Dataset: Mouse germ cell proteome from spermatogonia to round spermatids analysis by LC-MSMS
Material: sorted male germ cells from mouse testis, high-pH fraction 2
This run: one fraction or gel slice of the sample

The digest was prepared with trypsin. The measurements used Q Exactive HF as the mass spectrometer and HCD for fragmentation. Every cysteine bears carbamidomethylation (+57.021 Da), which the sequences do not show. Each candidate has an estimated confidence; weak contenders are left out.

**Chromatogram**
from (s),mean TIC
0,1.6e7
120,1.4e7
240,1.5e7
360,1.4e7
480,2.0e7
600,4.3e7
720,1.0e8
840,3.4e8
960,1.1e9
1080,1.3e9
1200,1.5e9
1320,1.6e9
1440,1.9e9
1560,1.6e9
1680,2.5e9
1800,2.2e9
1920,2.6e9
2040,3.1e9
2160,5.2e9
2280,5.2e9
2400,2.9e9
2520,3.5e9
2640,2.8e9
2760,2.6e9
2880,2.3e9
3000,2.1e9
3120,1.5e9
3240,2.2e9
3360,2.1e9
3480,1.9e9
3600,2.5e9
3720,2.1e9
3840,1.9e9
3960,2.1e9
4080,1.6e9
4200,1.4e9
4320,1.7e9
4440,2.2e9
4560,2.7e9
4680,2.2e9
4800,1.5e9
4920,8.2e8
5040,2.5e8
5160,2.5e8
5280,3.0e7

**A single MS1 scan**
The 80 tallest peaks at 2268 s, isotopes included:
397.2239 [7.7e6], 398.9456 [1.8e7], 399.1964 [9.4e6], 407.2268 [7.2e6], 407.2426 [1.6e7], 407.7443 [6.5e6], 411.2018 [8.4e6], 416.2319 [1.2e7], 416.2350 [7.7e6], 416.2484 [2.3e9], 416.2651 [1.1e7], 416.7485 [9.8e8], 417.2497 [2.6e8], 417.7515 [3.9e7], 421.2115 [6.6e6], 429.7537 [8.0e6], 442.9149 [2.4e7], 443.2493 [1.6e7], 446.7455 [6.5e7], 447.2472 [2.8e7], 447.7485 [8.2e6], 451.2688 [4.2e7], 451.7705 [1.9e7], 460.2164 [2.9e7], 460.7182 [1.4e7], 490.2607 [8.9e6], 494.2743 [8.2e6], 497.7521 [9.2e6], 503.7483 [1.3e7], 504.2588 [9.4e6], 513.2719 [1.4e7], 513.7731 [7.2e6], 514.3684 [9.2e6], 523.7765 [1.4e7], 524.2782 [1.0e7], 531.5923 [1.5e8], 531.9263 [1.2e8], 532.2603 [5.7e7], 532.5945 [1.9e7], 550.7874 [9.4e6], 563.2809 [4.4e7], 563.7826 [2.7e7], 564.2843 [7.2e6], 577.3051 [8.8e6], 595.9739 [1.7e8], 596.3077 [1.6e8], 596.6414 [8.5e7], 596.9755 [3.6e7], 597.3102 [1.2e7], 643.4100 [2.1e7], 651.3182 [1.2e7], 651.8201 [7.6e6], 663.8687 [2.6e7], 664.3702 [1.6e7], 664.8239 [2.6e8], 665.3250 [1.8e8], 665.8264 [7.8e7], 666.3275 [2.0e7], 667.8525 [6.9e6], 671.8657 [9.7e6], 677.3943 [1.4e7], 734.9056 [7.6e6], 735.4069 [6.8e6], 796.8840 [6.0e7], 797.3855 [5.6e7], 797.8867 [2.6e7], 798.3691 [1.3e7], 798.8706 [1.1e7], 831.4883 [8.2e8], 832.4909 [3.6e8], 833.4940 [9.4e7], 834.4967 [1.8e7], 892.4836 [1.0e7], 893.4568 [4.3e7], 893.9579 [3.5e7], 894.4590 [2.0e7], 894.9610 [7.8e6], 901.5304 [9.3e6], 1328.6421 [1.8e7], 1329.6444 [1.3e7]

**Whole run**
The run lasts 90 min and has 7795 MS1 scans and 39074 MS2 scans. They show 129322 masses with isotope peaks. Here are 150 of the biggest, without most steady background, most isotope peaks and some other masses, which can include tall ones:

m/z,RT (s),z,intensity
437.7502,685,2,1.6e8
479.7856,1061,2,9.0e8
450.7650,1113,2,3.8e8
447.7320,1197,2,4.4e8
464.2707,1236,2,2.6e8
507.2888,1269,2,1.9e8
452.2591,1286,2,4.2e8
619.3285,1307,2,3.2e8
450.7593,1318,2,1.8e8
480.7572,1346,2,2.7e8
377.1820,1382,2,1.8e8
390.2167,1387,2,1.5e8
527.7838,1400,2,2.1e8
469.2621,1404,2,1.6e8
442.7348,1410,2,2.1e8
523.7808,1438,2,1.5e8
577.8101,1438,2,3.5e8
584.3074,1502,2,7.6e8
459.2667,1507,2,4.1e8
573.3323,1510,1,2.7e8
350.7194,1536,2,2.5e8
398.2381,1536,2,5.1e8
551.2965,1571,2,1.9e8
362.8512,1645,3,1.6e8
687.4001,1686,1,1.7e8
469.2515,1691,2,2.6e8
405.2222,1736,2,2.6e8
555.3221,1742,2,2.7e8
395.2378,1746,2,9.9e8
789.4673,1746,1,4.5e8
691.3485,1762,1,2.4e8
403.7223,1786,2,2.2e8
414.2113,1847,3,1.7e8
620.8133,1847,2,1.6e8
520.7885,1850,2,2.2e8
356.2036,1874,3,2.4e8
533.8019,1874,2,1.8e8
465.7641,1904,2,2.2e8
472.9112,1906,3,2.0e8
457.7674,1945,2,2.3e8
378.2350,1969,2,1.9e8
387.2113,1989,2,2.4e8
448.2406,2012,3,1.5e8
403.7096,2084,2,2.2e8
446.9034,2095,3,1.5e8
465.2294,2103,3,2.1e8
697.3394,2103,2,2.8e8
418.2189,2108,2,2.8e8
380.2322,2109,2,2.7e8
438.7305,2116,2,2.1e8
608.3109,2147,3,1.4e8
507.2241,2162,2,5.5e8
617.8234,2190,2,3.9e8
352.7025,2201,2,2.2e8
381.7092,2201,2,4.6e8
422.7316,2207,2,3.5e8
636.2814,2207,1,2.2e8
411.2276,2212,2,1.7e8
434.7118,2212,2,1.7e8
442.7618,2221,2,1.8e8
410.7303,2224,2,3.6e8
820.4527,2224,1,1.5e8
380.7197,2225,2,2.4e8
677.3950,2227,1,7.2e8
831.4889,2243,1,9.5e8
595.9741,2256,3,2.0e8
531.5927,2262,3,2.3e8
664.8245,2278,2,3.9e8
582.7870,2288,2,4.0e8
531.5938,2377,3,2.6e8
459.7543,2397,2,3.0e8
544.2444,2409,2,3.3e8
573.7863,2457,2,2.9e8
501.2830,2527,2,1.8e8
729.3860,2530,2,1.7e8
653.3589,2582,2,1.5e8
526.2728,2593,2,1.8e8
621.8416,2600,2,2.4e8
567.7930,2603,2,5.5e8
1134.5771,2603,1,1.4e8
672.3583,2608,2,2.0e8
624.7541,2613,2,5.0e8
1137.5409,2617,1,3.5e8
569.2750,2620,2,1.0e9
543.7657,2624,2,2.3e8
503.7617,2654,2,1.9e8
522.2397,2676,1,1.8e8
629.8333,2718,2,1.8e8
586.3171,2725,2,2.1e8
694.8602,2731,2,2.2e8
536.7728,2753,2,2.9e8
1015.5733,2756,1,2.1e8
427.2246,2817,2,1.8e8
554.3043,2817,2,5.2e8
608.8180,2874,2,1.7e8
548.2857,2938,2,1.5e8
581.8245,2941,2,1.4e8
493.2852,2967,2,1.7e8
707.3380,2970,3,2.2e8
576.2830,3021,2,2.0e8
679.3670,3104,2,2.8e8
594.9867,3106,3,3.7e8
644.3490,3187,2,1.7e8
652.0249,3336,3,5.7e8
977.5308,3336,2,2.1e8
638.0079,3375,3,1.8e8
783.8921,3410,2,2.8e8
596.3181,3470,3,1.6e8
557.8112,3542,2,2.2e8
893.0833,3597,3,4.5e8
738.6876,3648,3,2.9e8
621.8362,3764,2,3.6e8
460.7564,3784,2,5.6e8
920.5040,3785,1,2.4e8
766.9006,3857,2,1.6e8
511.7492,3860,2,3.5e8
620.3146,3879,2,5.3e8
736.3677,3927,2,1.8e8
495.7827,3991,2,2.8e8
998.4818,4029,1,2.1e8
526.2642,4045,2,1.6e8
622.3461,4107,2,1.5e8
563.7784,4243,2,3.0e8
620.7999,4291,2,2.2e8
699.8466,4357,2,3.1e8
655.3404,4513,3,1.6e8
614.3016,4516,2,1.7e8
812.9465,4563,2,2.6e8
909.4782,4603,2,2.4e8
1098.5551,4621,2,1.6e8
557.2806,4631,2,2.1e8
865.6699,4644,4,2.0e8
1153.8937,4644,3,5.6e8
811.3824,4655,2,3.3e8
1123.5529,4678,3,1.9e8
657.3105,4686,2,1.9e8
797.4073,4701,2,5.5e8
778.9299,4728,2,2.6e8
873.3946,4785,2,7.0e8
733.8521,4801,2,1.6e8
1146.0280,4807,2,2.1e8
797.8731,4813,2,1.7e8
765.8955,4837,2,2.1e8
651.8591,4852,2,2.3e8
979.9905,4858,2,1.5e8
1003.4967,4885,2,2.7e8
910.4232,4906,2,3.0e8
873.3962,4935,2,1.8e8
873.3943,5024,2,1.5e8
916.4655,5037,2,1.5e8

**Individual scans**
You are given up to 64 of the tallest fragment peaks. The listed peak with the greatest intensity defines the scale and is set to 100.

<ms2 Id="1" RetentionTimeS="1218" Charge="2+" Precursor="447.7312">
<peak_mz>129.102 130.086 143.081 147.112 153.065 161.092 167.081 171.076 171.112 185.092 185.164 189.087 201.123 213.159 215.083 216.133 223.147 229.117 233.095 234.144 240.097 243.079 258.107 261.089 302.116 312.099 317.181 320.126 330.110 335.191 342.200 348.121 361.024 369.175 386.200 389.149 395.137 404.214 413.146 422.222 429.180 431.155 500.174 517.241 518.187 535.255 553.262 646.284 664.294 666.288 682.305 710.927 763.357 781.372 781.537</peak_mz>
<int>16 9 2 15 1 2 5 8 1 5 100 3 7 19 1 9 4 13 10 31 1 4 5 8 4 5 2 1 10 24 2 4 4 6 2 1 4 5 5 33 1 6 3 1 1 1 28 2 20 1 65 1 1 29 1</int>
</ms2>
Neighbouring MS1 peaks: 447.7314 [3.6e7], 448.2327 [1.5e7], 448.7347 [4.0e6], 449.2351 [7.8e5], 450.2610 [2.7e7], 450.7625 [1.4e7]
Assignments: y1-H2O (129.102), y1-NH3 (130.086), y1 (147.112), int ST-CO (161.092), int ST-H2O (171.076), a2 (185.164), int ST (189.087), int VE-CO (201.123), b2 (213.159), y2-H2O (216.133), int VE (229.117), int EM-CO (233.095), y2 (234.144), int EM-H2O (243.079), int EM (261.089), int MST-H2O (302.116), y3-H2O (317.181), int MST (320.126), int EMS-H2O (330.110), y3 (335.191), b3 (342.200), int EMS (348.121), y4-H2O (404.214), y4 (422.222), y5-H2O (535.255), y5 (553.262), y6-H2O (664.294), y6 (682.305), y7-H2O (763.357), y7 (781.372)
Leading candidate: IVEMSTSK
P(correct): 99%

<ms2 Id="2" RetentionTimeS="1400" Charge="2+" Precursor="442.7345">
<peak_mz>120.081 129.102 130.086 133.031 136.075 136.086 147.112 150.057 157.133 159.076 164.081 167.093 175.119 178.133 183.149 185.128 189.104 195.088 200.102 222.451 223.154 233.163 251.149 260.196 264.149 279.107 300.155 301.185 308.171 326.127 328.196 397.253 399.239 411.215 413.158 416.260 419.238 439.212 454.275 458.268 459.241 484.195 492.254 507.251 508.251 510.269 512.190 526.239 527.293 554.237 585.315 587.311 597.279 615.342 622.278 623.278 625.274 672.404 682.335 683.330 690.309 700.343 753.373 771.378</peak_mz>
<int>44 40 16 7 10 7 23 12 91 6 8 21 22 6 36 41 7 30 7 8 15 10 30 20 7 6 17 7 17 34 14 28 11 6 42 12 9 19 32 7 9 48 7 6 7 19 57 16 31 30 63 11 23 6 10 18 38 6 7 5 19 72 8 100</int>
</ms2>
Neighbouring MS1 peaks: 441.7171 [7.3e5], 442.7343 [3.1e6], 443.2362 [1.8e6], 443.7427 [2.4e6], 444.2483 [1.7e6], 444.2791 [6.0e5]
Assignments: y1-H2O (129.102), y1-NH3 (130.086), y1 (147.112), a2 (157.133), int GH-CO (167.093), b2 (185.128), int GH (195.088), int HL-CO (223.154), int HL (251.149), y2 (260.196), b3 (300.155), int GHL (308.171), int MGH (326.127), y3 (397.253), int MGHL (439.212), y4 (454.275), y5 (585.315), a6 (597.279), b6 (625.274), y6-H2O (682.335), y6 (700.343), y7-H2O (753.373), y7 (771.378)
Leading candidate: IADMGHLK
P(correct): 99%

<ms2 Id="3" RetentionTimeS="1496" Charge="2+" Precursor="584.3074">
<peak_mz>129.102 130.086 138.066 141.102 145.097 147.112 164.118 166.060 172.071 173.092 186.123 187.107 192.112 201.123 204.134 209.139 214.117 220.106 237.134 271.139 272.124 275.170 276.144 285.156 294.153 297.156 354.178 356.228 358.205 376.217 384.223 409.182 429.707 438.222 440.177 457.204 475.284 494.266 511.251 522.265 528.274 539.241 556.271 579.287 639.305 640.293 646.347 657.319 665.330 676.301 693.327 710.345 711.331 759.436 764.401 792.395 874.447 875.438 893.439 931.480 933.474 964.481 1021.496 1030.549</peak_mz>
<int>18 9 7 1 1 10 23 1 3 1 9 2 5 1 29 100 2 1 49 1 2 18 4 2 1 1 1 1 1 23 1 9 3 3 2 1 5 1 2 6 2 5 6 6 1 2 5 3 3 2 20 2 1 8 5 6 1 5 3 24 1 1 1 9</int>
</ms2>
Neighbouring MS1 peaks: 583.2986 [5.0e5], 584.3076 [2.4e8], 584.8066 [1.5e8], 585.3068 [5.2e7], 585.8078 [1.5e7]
Assignments: y1-H2O (129.102), y1-NH3 (130.086), int TA-CO (145.097), y1 (147.112), int GN (172.071), int TA (173.092), y2-H2O (186.123), y2-NH3 (187.107), int VT (201.123), y2 (204.134), a2 (209.139), int NV (214.117), b2 (237.134), int GNV (271.139), int VGD (272.124), y3 (275.170), b3-H2O (276.144), int LGN (285.156), b3 (294.153), y4-H2O (358.205), y4 (376.217), int LGNV (384.223), b4 (409.182), b9-H2O^2 (438.222), y5 (475.284), a5 (494.266), b11^2 (511.251), b5 (522.265), b6 (579.287), y7 (646.347), a7 (665.330), b7-NH3 (676.301), b7 (693.327), y8 (759.436), a8 (764.401), b8 (792.395), b9-H2O (875.438), b9 (893.439), y10 (931.480), b10 (964.481), b11 (1021.496), y11 (1030.549)
Leading candidate: HVGDLGNVTAGK
P(correct): 99%

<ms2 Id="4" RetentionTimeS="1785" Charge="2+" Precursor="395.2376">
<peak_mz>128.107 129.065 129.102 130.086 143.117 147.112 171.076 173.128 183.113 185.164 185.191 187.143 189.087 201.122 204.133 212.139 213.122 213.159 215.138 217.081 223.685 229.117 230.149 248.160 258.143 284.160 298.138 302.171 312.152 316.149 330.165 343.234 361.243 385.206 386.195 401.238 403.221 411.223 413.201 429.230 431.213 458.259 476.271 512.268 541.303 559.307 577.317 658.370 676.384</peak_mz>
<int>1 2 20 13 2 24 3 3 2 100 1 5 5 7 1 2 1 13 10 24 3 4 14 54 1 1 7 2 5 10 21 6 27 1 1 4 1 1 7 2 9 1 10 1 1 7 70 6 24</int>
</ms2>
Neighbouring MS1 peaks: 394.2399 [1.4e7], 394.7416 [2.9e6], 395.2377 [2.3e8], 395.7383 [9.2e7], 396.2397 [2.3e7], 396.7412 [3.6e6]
Assignments: y1-H2O (129.102), y1-NH3 (130.086), y1 (147.112), int VT-CO (173.128), int VT-H2O (183.113), a2 (185.164), int LT-CO (187.143), int TD-CO (189.087), int VT (201.122), b2 (213.159), int LT (215.138), int TD (217.081), int DL (229.117), y2-H2O (230.149), y2 (248.160), int VTD-H2O (298.138), int TDL-H2O (312.152), int VTD (316.149), int TDL (330.165), y3-H2O (343.234), y3 (361.243), a4 (401.238), b4-H2O (411.223), b4 (429.230), int TDLT (431.213), y4-H2O (458.259), y4 (476.271), y5-H2O (559.307), y5 (577.317), y6-H2O (658.370), y6 (676.384)
Leading candidate: LVTDLTK
P(correct): 99%

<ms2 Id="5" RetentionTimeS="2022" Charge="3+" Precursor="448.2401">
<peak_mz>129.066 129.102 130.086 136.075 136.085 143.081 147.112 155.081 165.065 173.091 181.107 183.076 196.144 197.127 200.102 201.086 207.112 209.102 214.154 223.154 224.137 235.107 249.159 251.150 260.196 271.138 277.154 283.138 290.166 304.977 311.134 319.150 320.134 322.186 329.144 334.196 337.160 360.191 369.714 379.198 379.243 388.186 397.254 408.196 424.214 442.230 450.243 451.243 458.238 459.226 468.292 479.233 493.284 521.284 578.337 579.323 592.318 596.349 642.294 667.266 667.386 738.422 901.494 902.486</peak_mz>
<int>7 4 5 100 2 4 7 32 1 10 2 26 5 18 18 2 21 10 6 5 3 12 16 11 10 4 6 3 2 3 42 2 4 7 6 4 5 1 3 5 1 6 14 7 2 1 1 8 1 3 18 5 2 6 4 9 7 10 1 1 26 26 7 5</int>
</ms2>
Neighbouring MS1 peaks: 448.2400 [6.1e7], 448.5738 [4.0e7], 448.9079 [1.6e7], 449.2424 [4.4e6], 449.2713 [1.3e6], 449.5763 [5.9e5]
Assignments: y1-H2O (129.102), y1-NH3 (130.086), immonium Y (136.075), int AA (143.081), y1 (147.112), a2 (173.091), int AH-CO (181.107), b2-H2O (183.076), int AQ (200.102), b2 (201.086), int YA-CO (207.112), int AH (209.102), int HL-CO (223.154), int YA (235.107), int LY-CO (249.159), int HL (251.150), y2 (260.196), int AAQ (271.138), int LY (277.154), y5-NH3^2 (290.166), b3-H2O (311.134), int AHL (322.186), b3 (329.144), y6^2 (334.196), int QAH (337.160), y7^2 (369.714), y3-H2O (379.243), y3 (397.254), int AQAH (408.196), b4-H2O (424.214), b4 (442.230), int QAHL (450.243), y8^2 (451.243), y4 (468.292), y5-NH3 (579.323), y5 (596.349), y6 (667.386), y7 (738.422)
Leading candidate: EAQLYAAQAHLK
P(correct): 99%

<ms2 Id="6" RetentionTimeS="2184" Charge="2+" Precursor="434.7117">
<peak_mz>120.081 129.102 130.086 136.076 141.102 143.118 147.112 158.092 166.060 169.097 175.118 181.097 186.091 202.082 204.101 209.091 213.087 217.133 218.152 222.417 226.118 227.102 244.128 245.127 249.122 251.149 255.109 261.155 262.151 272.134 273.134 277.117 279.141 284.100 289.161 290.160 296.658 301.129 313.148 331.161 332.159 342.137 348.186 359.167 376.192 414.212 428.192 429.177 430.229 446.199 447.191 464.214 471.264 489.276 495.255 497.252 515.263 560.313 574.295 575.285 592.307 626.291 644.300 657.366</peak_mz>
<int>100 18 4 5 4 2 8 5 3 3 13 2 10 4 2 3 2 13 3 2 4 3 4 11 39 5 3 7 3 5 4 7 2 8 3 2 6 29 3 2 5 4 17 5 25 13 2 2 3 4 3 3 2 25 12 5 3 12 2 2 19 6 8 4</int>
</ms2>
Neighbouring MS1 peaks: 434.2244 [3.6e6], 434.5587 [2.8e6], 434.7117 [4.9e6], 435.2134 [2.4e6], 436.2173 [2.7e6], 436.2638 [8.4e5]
Assignments: immonium F (120.081), y1-H2O (129.102), y1-NH3 (130.086), y1 (147.112), int SN (202.082), int EP-H2O (209.091), int PF-CO (217.133), int EP (227.102), y2-NH3 (244.128), int PF (245.127), a2 (249.122), y2 (261.155), b2 (277.117), y5^2 (296.658), y3-NH3 (331.161), int PFS (332.159), y3 (348.186), int PFSN (446.199), y4 (495.255), y5-H2O (574.295), y5-NH3 (575.285), y5 (592.307)
Leading candidate: FEPFSNK
P(correct): 99%
Probably mixed in: YHLTEPALSNR (3+, m/z 434.22): y1 (175.118), y2 (289.161), b2 (301.129), y3 (376.192), b3 (414.212), y4 (489.276), b4 (515.263), y5 (560.313), b5 (644.300), y6 (657.366)

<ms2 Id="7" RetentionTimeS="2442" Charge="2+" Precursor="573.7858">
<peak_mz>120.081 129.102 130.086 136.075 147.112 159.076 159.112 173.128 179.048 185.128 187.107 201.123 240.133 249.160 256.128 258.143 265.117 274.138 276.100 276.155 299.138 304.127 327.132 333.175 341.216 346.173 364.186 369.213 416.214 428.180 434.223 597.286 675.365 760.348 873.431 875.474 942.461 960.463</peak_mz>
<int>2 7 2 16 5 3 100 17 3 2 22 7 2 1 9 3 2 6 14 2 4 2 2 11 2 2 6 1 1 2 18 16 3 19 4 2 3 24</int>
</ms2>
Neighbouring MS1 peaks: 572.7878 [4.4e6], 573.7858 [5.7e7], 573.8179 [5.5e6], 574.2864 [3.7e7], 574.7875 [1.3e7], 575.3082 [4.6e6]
Assignments: y1-H2O (129.102), y1-NH3 (130.086), immonium Y (136.075), y1 (147.112), int TG (159.076), a2 (159.112), int SL-CO (173.128), b2 (187.107), int SL (201.123), b3-H2O (256.128), y2-H2O (258.143), int YT (265.117), b3 (274.138), y2 (276.155), int YY-CO (299.138), int YY (327.132), y3 (333.175), int SLY-H2O (346.173), int SLY (364.186), b4-H2O (369.213), y4-H2O (416.214), int YYT (428.180), y4 (434.223), y5 (597.286), y6 (760.348), y7 (873.431), y8-H2O (942.461), y8 (960.463)
Leading candidate: SVSLYYTGEK
P(correct): 99%

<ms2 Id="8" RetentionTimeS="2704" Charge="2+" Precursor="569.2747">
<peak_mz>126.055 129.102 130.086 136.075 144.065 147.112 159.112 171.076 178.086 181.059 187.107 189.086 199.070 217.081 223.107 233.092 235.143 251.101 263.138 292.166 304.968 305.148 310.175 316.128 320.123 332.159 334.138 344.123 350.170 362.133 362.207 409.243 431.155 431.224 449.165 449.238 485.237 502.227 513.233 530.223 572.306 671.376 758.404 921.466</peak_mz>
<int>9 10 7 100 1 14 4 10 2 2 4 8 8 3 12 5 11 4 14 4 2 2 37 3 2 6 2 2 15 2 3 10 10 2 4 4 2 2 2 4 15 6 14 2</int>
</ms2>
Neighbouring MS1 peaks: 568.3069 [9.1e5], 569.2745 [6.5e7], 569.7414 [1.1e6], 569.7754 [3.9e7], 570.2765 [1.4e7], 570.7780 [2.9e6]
Assignments: y1-H2O (129.102), y1-NH3 (130.086), immonium Y (136.075), y1 (147.112), int SV-CO (159.112), int SV (187.107), a2 (189.086), b2-H2O (199.070), b2 (217.081), int SY-CO (223.107), int SY-H2O (233.092), int VY-CO (235.143), int SY (251.101), int VY (263.138), y2-H2O (292.166), y2 (310.175), int YSV-H2O (332.159), int YSV (350.170), b3-H2O (362.133), int VYV (362.207), y3 (409.243), b4-H2O (449.165), int SVYV (449.238), int YSVY (513.233), y4 (572.306), y5 (671.376), y6 (758.404), y7 (921.466)
Leading candidate: ESYSVYVYK
P(correct): 99%

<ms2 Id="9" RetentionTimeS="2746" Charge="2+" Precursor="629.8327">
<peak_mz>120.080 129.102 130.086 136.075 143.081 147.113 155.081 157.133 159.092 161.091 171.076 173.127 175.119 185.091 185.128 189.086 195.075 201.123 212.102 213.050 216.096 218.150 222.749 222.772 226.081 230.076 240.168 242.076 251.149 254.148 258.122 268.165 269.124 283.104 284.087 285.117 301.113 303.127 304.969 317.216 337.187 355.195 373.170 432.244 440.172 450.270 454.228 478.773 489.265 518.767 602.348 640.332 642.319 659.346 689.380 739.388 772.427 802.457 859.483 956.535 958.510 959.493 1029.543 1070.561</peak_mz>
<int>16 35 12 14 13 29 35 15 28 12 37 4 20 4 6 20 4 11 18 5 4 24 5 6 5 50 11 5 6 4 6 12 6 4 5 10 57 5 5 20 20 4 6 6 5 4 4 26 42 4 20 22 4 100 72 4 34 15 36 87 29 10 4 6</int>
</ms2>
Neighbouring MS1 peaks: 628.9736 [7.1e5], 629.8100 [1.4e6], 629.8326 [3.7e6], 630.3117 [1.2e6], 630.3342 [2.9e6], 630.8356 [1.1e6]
Assignments: y1-H2O (129.102), y1-NH3 (130.086), y1 (147.113), int PG (155.081), a2 (161.091), b2-H2O (171.076), b2 (189.086), y2-NH3 (201.123), int NP (212.102), int TN (216.096), y2 (218.150), int PGI (268.165), int NPG (269.124), b3-H2O (285.117), b3 (303.127), y3 (317.216), int PGIS (355.195), int SIGD (373.170), y4 (432.244), b5-NH3 (440.172), y10^2 (478.773), y5 (489.265), y6 (602.348), y7 (689.380), y8 (802.457), y9 (859.483), y10 (956.535)
Leading candidate: STNPGISIGDVAK
P(correct): 99%
Probably mixed in: NDAWLPSQATR (2+, m/z 629.81): y1 (175.119), b2 (230.076), b3 (301.113), y6 (659.346), y7 (772.427), y8 (958.510), y9 (1029.543)

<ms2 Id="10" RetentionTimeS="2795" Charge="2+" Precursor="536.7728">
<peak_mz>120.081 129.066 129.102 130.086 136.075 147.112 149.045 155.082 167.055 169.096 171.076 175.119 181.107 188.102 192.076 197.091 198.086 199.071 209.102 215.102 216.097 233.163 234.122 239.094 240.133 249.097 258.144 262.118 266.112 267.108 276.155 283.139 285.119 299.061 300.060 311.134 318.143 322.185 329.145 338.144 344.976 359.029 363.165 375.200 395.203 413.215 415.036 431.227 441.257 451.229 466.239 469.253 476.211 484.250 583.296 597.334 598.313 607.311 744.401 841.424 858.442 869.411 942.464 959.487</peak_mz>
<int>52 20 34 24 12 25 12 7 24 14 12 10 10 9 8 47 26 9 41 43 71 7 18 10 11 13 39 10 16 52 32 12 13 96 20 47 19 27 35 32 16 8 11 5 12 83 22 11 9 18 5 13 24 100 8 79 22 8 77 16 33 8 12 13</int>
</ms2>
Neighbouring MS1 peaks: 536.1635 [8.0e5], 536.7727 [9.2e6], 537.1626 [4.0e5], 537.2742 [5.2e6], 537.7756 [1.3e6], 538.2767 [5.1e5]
Assignments: immonium F (120.081), y1-H2O (129.102), y1-NH3 (130.086), y1 (147.112), int AH-CO (181.107), int TN-CO (188.102), b2-H2O (197.091), int TN-H2O (198.086), int AH (209.102), b2 (215.102), int TN (216.097), int NF-CO (234.122), int HE-H2O (249.097), y2-H2O (258.144), int NF (262.118), int HE (267.108), y2 (276.155), b3-H2O (311.134), int LAH (322.185), b3 (329.145), int AHE (338.144), int TNF (363.165), int NFL (375.200), y3-H2O (395.203), y3 (413.215), int LAHE (451.229), y4-H2O (466.239), int FLAH (469.253), b4 (476.211), y4 (484.250), y5 (597.334), y6 (744.401), y7-NH3 (841.424), y7 (858.442), y8-NH3 (942.464), y8 (959.487)
Leading candidate: [Acetyl]-ATNFLAHEK
P(correct): 99%

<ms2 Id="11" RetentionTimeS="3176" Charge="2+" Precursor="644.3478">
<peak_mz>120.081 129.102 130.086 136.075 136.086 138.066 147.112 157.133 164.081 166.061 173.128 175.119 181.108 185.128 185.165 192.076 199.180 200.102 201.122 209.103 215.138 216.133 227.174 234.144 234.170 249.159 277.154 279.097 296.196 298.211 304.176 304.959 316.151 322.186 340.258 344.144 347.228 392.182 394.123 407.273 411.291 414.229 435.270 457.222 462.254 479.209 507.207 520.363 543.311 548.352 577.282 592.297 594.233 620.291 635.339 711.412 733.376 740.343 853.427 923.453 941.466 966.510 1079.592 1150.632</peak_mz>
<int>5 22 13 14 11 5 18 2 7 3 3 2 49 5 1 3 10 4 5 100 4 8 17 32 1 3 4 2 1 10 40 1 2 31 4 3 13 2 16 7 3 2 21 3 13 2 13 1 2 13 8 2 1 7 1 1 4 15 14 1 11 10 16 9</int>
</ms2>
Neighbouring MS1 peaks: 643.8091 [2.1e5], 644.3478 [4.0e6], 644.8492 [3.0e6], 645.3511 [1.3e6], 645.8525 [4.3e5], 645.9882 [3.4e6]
Assignments: y1-H2O (129.102), y1-NH3 (130.086), immonium Y (136.075), y1 (147.112), int AL-CO (157.133), int LS-CO (173.128), a2 (181.108), int AL (185.128), int LI-CO (199.180), int LS (201.122), b2 (209.103), y2-H2O (216.133), int LI (227.174), y2 (234.144), int IY-CO (249.159), int IY (277.154), int YD (279.097), int ALI (298.211), b3-H2O (304.176), int DLS (316.151), b3 (322.186), int LII (340.258), int DDL (344.144), y3 (347.228), int IYD (392.182), int YDD (394.123), a4 (407.273), b4 (435.270), y4 (462.254), int IYDD (507.207), b5 (548.352), y5 (577.282), parent-H2O^2 (635.339), b6 (711.412), y6 (740.343), y7 (853.427), b8-H2O (923.453), b8 (941.466), y8 (966.510), y9 (1079.592), y10 (1150.632)
Leading candidate: HALIIYDDLSK
P(correct): 99%

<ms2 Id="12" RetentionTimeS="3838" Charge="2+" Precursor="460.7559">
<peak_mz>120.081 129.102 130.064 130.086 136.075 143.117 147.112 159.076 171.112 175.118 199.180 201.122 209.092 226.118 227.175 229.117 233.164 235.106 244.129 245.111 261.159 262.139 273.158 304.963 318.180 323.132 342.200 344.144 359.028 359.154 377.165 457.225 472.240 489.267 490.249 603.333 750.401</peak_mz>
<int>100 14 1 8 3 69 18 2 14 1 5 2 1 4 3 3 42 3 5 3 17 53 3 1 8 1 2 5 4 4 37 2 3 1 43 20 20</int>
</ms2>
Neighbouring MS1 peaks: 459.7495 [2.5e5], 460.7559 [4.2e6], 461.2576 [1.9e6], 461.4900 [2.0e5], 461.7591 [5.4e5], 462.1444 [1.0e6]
Assignments: immonium F (120.081), y1-H2O (129.102), y1-NH3 (130.086), a2 (143.117), y1 (147.112), b2 (171.112), int II-CO (199.180), int ID-CO (201.122), int II (227.175), int ID (229.117), int LF-CO (233.164), y2-H2O (244.129), y2-NH3 (245.111), int LF (261.159), y2 (262.139), b3 (318.180), int IID (342.200), int IDD (344.144), y3-H2O (359.154), y3 (377.165), int IIDD (457.225), y4-H2O (472.240), int FIID (489.267), y4 (490.249), y5 (603.333), y6 (750.401)
Leading candidate: GLFIIDDK
P(correct): 99%

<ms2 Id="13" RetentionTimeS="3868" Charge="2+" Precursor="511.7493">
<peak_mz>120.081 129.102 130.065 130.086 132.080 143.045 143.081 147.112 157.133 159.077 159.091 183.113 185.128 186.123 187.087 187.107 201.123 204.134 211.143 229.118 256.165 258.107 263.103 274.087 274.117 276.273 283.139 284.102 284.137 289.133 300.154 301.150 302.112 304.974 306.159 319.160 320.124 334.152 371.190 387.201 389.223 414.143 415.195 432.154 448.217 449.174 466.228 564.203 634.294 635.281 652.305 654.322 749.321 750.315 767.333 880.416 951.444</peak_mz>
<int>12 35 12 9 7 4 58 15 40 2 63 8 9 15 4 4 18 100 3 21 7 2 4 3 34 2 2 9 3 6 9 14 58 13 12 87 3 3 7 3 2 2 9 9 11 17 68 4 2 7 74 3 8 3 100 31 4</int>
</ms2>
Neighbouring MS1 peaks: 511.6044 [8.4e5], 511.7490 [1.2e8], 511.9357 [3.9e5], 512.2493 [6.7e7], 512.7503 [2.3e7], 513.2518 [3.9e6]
Assignments: immonium F (120.081), y1-H2O (129.102), y1-NH3 (130.086), b2 (143.081), y1 (147.112), int AI-CO (157.133), immonium W (159.091), int AI (185.128), y2-H2O (186.123), y2-NH3 (187.107), int ID-CO (201.123), y2 (204.134), int ID (229.118), b3 (256.165), int FD (263.103), int DW-CO (274.117), int AID (300.154), y3-H2O (301.150), int DW (302.112), int WF-CO (306.159), y3 (319.160), int FDG (320.124), int WF (334.152), b4 (371.190), int IDW (415.195), y4-H2O (448.217), y4 (466.228), int DWFD (564.203), y5-H2O (634.294), y5-NH3 (635.281), y5 (652.305), y6-H2O (749.321), y6 (767.333), y7 (880.416)
Leading candidate: AAIDWFDGK
P(correct): 99%

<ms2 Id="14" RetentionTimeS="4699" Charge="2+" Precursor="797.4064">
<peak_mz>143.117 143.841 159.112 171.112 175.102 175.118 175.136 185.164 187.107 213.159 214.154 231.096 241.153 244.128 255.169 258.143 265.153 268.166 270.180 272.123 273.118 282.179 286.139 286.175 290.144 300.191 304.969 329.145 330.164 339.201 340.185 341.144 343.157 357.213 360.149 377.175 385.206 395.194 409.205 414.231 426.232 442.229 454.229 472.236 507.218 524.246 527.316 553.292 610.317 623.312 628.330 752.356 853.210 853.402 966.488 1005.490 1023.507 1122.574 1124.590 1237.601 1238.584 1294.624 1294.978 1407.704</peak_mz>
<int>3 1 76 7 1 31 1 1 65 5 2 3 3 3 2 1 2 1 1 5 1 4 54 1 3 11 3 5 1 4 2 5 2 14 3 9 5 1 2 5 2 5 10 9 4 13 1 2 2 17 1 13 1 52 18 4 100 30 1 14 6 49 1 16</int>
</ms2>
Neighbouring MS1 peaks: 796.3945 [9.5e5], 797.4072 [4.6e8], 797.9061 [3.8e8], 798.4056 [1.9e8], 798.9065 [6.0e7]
Assignments: int LG-CO (143.117), a2 (159.112), int LG (171.112), y1 (175.118), int VL-CO (185.164), b2 (187.107), int VL (213.159), int TE (231.096), int VLG (270.180), int GDV (272.123), y2-NH3 (273.118), b3-H2O (282.179), int LGD (286.139), y2 (290.144), b3 (300.191), int GDVG (329.145), int TEV (330.164), b4-H2O (339.201), b4 (357.213), y3-NH3 (360.149), y3 (377.175), int VLGD (385.206), b5-H2O (454.229), b5 (472.236), y4-NH3 (507.218), y4 (524.246), b6-H2O (553.292), b7-H2O (610.317), y5 (623.312), b7 (628.330), y6 (752.356), y7 (853.402), y8 (966.488), y9-H2O (1005.490), y9 (1023.507), y10 (1122.574), y11 (1237.601), y12 (1294.624), y13 (1407.704)
Leading candidate: SVLGDVGITEVFSDR
P(correct): 99%

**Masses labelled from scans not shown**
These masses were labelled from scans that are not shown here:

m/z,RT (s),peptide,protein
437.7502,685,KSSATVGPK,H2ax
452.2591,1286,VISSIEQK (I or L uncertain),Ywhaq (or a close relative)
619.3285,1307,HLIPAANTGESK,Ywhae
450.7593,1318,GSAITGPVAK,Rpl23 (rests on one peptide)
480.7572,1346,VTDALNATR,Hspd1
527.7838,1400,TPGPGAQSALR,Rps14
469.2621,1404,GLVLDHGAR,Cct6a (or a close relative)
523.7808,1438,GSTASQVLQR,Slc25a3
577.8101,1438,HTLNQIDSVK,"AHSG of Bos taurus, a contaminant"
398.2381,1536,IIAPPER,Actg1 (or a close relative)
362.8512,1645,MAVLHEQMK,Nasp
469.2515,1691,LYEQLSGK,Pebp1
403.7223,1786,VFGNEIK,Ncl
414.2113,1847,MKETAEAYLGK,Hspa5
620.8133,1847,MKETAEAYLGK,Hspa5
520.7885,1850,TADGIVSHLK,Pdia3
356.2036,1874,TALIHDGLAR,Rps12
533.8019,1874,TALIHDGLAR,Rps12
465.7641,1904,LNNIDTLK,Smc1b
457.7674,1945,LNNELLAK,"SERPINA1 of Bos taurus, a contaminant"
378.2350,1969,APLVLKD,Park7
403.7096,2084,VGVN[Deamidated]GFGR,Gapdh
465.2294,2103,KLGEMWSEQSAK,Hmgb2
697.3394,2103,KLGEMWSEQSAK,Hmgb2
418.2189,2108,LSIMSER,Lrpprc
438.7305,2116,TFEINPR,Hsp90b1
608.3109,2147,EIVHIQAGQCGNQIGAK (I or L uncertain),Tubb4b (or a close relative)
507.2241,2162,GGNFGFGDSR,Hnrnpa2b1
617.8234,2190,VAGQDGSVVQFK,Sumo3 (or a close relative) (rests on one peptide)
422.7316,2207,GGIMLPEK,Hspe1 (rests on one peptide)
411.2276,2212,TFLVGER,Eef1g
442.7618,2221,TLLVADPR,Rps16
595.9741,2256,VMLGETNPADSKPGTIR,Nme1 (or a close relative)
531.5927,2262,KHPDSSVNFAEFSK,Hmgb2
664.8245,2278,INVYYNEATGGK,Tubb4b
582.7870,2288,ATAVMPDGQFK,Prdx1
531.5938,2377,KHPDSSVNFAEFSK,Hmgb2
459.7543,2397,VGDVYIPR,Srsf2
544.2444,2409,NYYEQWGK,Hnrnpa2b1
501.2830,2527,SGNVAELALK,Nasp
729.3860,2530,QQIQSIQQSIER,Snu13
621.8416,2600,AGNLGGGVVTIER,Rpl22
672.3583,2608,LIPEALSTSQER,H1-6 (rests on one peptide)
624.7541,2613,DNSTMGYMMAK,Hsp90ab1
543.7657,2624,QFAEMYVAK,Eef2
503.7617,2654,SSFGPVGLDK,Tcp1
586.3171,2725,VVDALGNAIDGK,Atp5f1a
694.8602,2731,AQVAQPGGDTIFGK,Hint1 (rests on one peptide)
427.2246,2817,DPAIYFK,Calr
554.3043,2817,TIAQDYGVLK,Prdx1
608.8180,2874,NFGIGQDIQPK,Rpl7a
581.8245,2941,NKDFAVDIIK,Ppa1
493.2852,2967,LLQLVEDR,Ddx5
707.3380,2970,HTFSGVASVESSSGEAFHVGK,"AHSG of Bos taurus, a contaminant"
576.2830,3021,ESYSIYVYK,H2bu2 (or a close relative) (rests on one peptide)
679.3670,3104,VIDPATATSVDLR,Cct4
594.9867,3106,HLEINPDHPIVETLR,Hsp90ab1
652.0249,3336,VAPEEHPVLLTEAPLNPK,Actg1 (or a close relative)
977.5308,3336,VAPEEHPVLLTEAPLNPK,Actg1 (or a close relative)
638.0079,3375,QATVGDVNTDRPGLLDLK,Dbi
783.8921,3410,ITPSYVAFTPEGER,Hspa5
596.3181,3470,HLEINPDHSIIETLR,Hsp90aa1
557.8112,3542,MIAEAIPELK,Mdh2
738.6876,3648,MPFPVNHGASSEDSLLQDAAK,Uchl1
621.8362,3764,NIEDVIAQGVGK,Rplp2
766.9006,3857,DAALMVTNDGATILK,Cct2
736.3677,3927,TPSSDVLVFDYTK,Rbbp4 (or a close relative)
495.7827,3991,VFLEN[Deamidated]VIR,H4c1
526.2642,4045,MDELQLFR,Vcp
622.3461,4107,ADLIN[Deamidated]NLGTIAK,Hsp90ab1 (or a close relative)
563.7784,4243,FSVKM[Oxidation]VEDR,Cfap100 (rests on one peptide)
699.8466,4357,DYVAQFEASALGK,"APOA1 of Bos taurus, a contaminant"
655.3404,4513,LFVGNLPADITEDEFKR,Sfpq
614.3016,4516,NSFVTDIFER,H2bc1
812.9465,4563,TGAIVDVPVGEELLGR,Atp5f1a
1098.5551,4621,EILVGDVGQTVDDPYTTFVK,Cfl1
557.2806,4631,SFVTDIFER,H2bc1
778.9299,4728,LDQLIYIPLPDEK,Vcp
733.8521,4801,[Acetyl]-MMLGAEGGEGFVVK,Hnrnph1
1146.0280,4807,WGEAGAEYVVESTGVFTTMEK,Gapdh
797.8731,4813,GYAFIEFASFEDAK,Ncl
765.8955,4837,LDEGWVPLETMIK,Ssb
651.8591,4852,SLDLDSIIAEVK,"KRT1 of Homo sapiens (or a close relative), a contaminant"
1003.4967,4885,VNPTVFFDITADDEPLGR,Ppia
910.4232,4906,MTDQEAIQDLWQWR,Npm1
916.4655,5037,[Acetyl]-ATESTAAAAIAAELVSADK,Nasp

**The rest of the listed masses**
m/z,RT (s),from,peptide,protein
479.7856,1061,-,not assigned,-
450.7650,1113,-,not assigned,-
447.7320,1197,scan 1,IVEMSTSK,Eif5a (or a close relative)
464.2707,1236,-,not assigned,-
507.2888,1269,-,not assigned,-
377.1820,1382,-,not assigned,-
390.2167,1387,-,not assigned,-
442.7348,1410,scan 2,IADMGHLK,Pcna (or a close relative)
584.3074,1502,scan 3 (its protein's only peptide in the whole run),HVGDLGNVTAGK,Sod1 (rests on one peptide)
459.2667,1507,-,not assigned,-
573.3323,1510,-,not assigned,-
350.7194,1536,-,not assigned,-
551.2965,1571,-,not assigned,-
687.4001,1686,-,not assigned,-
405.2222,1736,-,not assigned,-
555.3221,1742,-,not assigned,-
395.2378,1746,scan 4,LVTDLTK,"ALB of Bos taurus, a contaminant"
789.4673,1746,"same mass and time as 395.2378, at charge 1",LVTDLTK,"ALB of Bos taurus, a contaminant"
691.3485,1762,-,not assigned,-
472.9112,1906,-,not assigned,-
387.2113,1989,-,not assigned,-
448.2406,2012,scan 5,EAQLYAAQAHLK,Nasp
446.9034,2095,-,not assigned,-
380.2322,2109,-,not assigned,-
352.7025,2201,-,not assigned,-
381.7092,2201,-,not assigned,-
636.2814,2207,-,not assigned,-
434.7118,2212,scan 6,FEPFSNK,Calr
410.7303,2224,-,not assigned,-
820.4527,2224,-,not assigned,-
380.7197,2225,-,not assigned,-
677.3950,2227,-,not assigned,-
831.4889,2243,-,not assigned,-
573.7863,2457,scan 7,SVSLYYTGEK,Ncl
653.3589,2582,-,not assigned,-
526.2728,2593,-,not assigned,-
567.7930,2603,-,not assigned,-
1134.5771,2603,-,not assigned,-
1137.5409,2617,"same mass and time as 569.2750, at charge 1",ESYSVYVYK,H2bc4 (or a close relative)
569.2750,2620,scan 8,ESYSVYVYK,H2bc4 (or a close relative)
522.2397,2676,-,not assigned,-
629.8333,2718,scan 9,STNPGISIGDVAK,Hmgb3
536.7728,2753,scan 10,[Acetyl]-ATNFLAHEK,Eef1d
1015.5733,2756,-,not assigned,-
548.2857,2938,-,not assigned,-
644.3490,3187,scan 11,HALIIYDDLSK,Atp5f1a
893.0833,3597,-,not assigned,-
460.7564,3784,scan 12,GLFIIDDK,Prdx1 (or a close relative)
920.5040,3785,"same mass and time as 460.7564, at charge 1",GLFIIDDK,Prdx1 (or a close relative)
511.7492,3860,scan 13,AAIDWFDGK,Fus
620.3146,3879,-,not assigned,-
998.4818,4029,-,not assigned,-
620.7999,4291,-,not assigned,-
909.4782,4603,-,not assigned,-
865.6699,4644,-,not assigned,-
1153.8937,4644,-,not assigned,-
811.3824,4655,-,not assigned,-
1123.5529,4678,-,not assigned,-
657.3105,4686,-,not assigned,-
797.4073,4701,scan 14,SVLGDVGITEVFSDR,"SERPINA1 of Bos taurus, a contaminant"
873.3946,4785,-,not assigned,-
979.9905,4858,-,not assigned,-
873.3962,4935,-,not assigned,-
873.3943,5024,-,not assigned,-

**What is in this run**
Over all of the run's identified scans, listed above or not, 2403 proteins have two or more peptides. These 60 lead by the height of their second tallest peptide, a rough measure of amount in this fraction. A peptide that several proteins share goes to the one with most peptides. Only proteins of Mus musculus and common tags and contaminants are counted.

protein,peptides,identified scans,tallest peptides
"Tubulin alpha-3 chain (Tuba3a, P05214)",16,34,7.0e8 5.9e8 9.2e7
"Peroxiredoxin-1 (Prdx1, P35700)",4,19,5.6e8 5.2e8 4.0e8
"Actin, cytoplasmic 2 (Actg1, P63260) (or a close relative)",15,56,5.7e8 5.1e8 4.7e8
"Heat shock protein HSP 90-beta (Hsp90ab1, P11499)",29,64,5.0e8 3.7e8 1.5e8
"Heterogeneous nuclear ribonucleoproteins A2/B1 (Hnrnpa2b1, O88569)",20,46,5.5e8 3.3e8 8.0e7
"Tubulin beta-4B chain (Tubb4b, P68372)",11,29,3.9e8 2.3e8 1.4e8
"Alpha-1-antiproteinase (SERPINA1, P34955, Bos taurus), a common contaminant",8,16,5.5e8 2.3e8 6.5e7
"Alpha-2-HS-glycoprotein (AHSG, P12763, Bos taurus), a common contaminant",17,46,3.5e8 2.2e8 2.7e7
"Malate dehydrogenase, mitochondrial (Mdh2, P08249)",5,20,2.2e8 2.2e8 8.9e7
"Nucleolin (Ncl, P09405)",11,17,2.9e8 2.2e8 1.7e8
"Glyceraldehyde-3-phosphate dehydrogenase (Gapdh, P16858)",10,35,2.2e8 2.1e8 6.2e7
"ATP synthase F(1) complex subunit alpha, mitochondrial (Atp5f1a, Q03265)",10,22,2.6e8 2.1e8 1.7e8
"High mobility group protein B2 (Hmgb2, P30681)",4,17,2.6e8 2.1e8 9.4e6
"Calreticulin (Calr, P14211)",6,12,1.8e8 1.7e8 1.4e7
"Histone H2B type 1-A (H2bc1, P70696)",3,3,2.1e8 1.7e8 2.4e6
"Nuclear autoantigenic sperm protein (Nasp, Q99MD9)",14,24,1.8e8 1.6e8 1.5e8
"Endoplasmic reticulum chaperone BiP (Hspa5, P20029)",16,23,2.8e8 1.6e8 7.0e6
"Transitional endoplasmic reticulum ATPase (Vcp, Q01853)",14,22,2.6e8 1.6e8 9.6e7
"T-complex protein 1 subunit zeta (Cct6a, P80317)",12,19,1.6e8 1.6e8 6.9e7
"ATP synthase F(1) complex catalytic subunit beta, mitochondrial (Atp5f1b, P56480)",10,13,1.5e8 1.4e8 8.6e7
"Keratin, type II cytoskeletal 1 (KRT1, P04264, Homo sapiens), a common contaminant",7,13,2.3e8 1.4e8 4.1e7
"Endoplasmin (Hsp90b1, P08113)",14,22,2.1e8 1.3e8 1.1e8
"Aconitate hydratase, mitochondrial (Aco2, Q99KI0)",9,16,1.4e8 1.3e8 7.9e7
"T-complex protein 1 subunit eta (Cct7, P80313)",8,12,2.0e8 1.3e8 2.0e7
"Albumin (ALB, P02769, Bos taurus), a common contaminant",17,48,9.9e8 1.2e8 3.7e7
"Serotransferrin (TF, Q29443, Bos taurus), a common contaminant",15,29,1.2e8 1.2e8 3.5e7
"T-complex protein 1 subunit delta (Cct4, P80315)",11,17,2.8e8 1.2e8 9.6e7
"Elongation factor 2 (Eef2, P58252)",10,17,2.3e8 1.2e8 8.7e7
"T-complex protein 1 subunit beta (Cct2, P80314)",6,13,1.6e8 1.2e8 5.3e7
"Protein disulfide-isomerase A3 (Pdia3, P27773)",9,16,2.2e8 1.1e8 3.9e7
"ADP/ATP translocase 4 (Slc25a31, Q3V132)",6,10,1.4e8 1.1e8 3.2e7
"Hypoxia up-regulated protein 1 (Hyou1, Q9JKR6)",11,25,1.1e8 1.0e8 8.9e7
"Alpha-2-macroglobulin (A2M, Q7SIH1, Bos taurus), a common contaminant",14,21,1.0e8 1.0e8 6.5e7
"Protein disulfide-isomerase (P4hb, P09103)",10,19,1.4e8 1.0e8 3.7e7
"Acyl-CoA-binding protein (Dbi, P31786)",2,12,1.8e8 1.0e8
"Protein disulfide-isomerase A6 (Pdia6, Q922R8)",5,9,1.1e8 1.0e8 3.1e7
"Tubulin-specific chaperone A (Tbca, P48428)",5,9,1.2e8 9.8e7 5.8e6
"Histone-binding protein RBBP4 (Rbbp4, Q60972)",3,8,1.8e8 9.8e7 6.7e6
"Ras-related protein Rab-1A (Rab1a, P62821)",9,13,1.1e8 9.7e7 3.5e7
"High mobility group protein B1 (Hmgb1, P63158)",4,22,1.1e8 9.6e7 2.0e6
"60 kDa heat shock protein, mitochondrial (Hspd1, P63038)",9,16,2.7e8 9.5e7 2.5e7
"Probable ATP-dependent RNA helicase DDX5 (Ddx5, Q61656)",10,16,1.7e8 8.7e7 7.6e7
"T-complex protein 1 subunit gamma (Cct3, P80318)",12,19,1.1e8 8.6e7 3.6e7
"Large ribosomal subunit protein eL8 (Rpl7a, P12970)",4,7,1.7e8 8.6e7 8.2e6
"T-complex protein 1 subunit theta (Cct8, P42932)",10,20,2.2e8 8.5e7 7.8e7
"Nucleophosmin (Npm1, Q61937)",7,14,3.0e8 8.5e7 5.5e6
"Parkinson disease protein 7 homolog (Park7, Q99LX0)",5,7,1.9e8 8.5e7 3.6e7
"Peptidyl-prolyl cis-trans isomerase B (Ppib, P24369)",6,11,1.1e8 8.4e7 5.9e7
"Heterogeneous nuclear ribonucleoprotein H (Hnrnph1, O35737)",7,21,1.6e8 8.1e7 1.7e7
"ATP-dependent RNA helicase A (Dhx9, O70133)",12,15,9.3e7 8.1e7 3.7e7
"Small ribosomal subunit protein eS1 (Rps3a, P97351)",3,10,8.5e7 7.9e7 3.4e7
"Elongation factor 1-gamma (Eef1g, Q9D8N0)",5,7,1.7e8 7.7e7 4.5e7
"Nucleoside diphosphate kinase A (Nme1, P15532)",4,16,2.0e8 7.6e7 1.7e7
"DNA topoisomerase 2-alpha (Top2a, Q01320)",15,27,1.1e8 7.4e7 6.6e7
"Heterogeneous nuclear ribonucleoprotein M (Hnrnpm, Q9D0E1)",11,20,1.0e8 7.4e7 1.1e7
"Lupus La protein homolog (Ssb, P32067)",7,14,2.1e8 7.4e7 2.3e7
"Histone H4 (H4c1, P62806)",8,29,2.8e8 7.0e7 1.4e7
"Fumarate hydratase, mitochondrial (Fh, P97807)",7,10,7.5e7 6.8e7 2.9e7
"Spliceosome RNA helicase Ddx39b (Ddx39b, Q9Z1N5)",3,7,8.5e7 6.8e7 6.3e6
"Large ribosomal subunit protein uL23 (Rpl23a, P62751)",4,6,1.1e8 6.8e7 1.9e6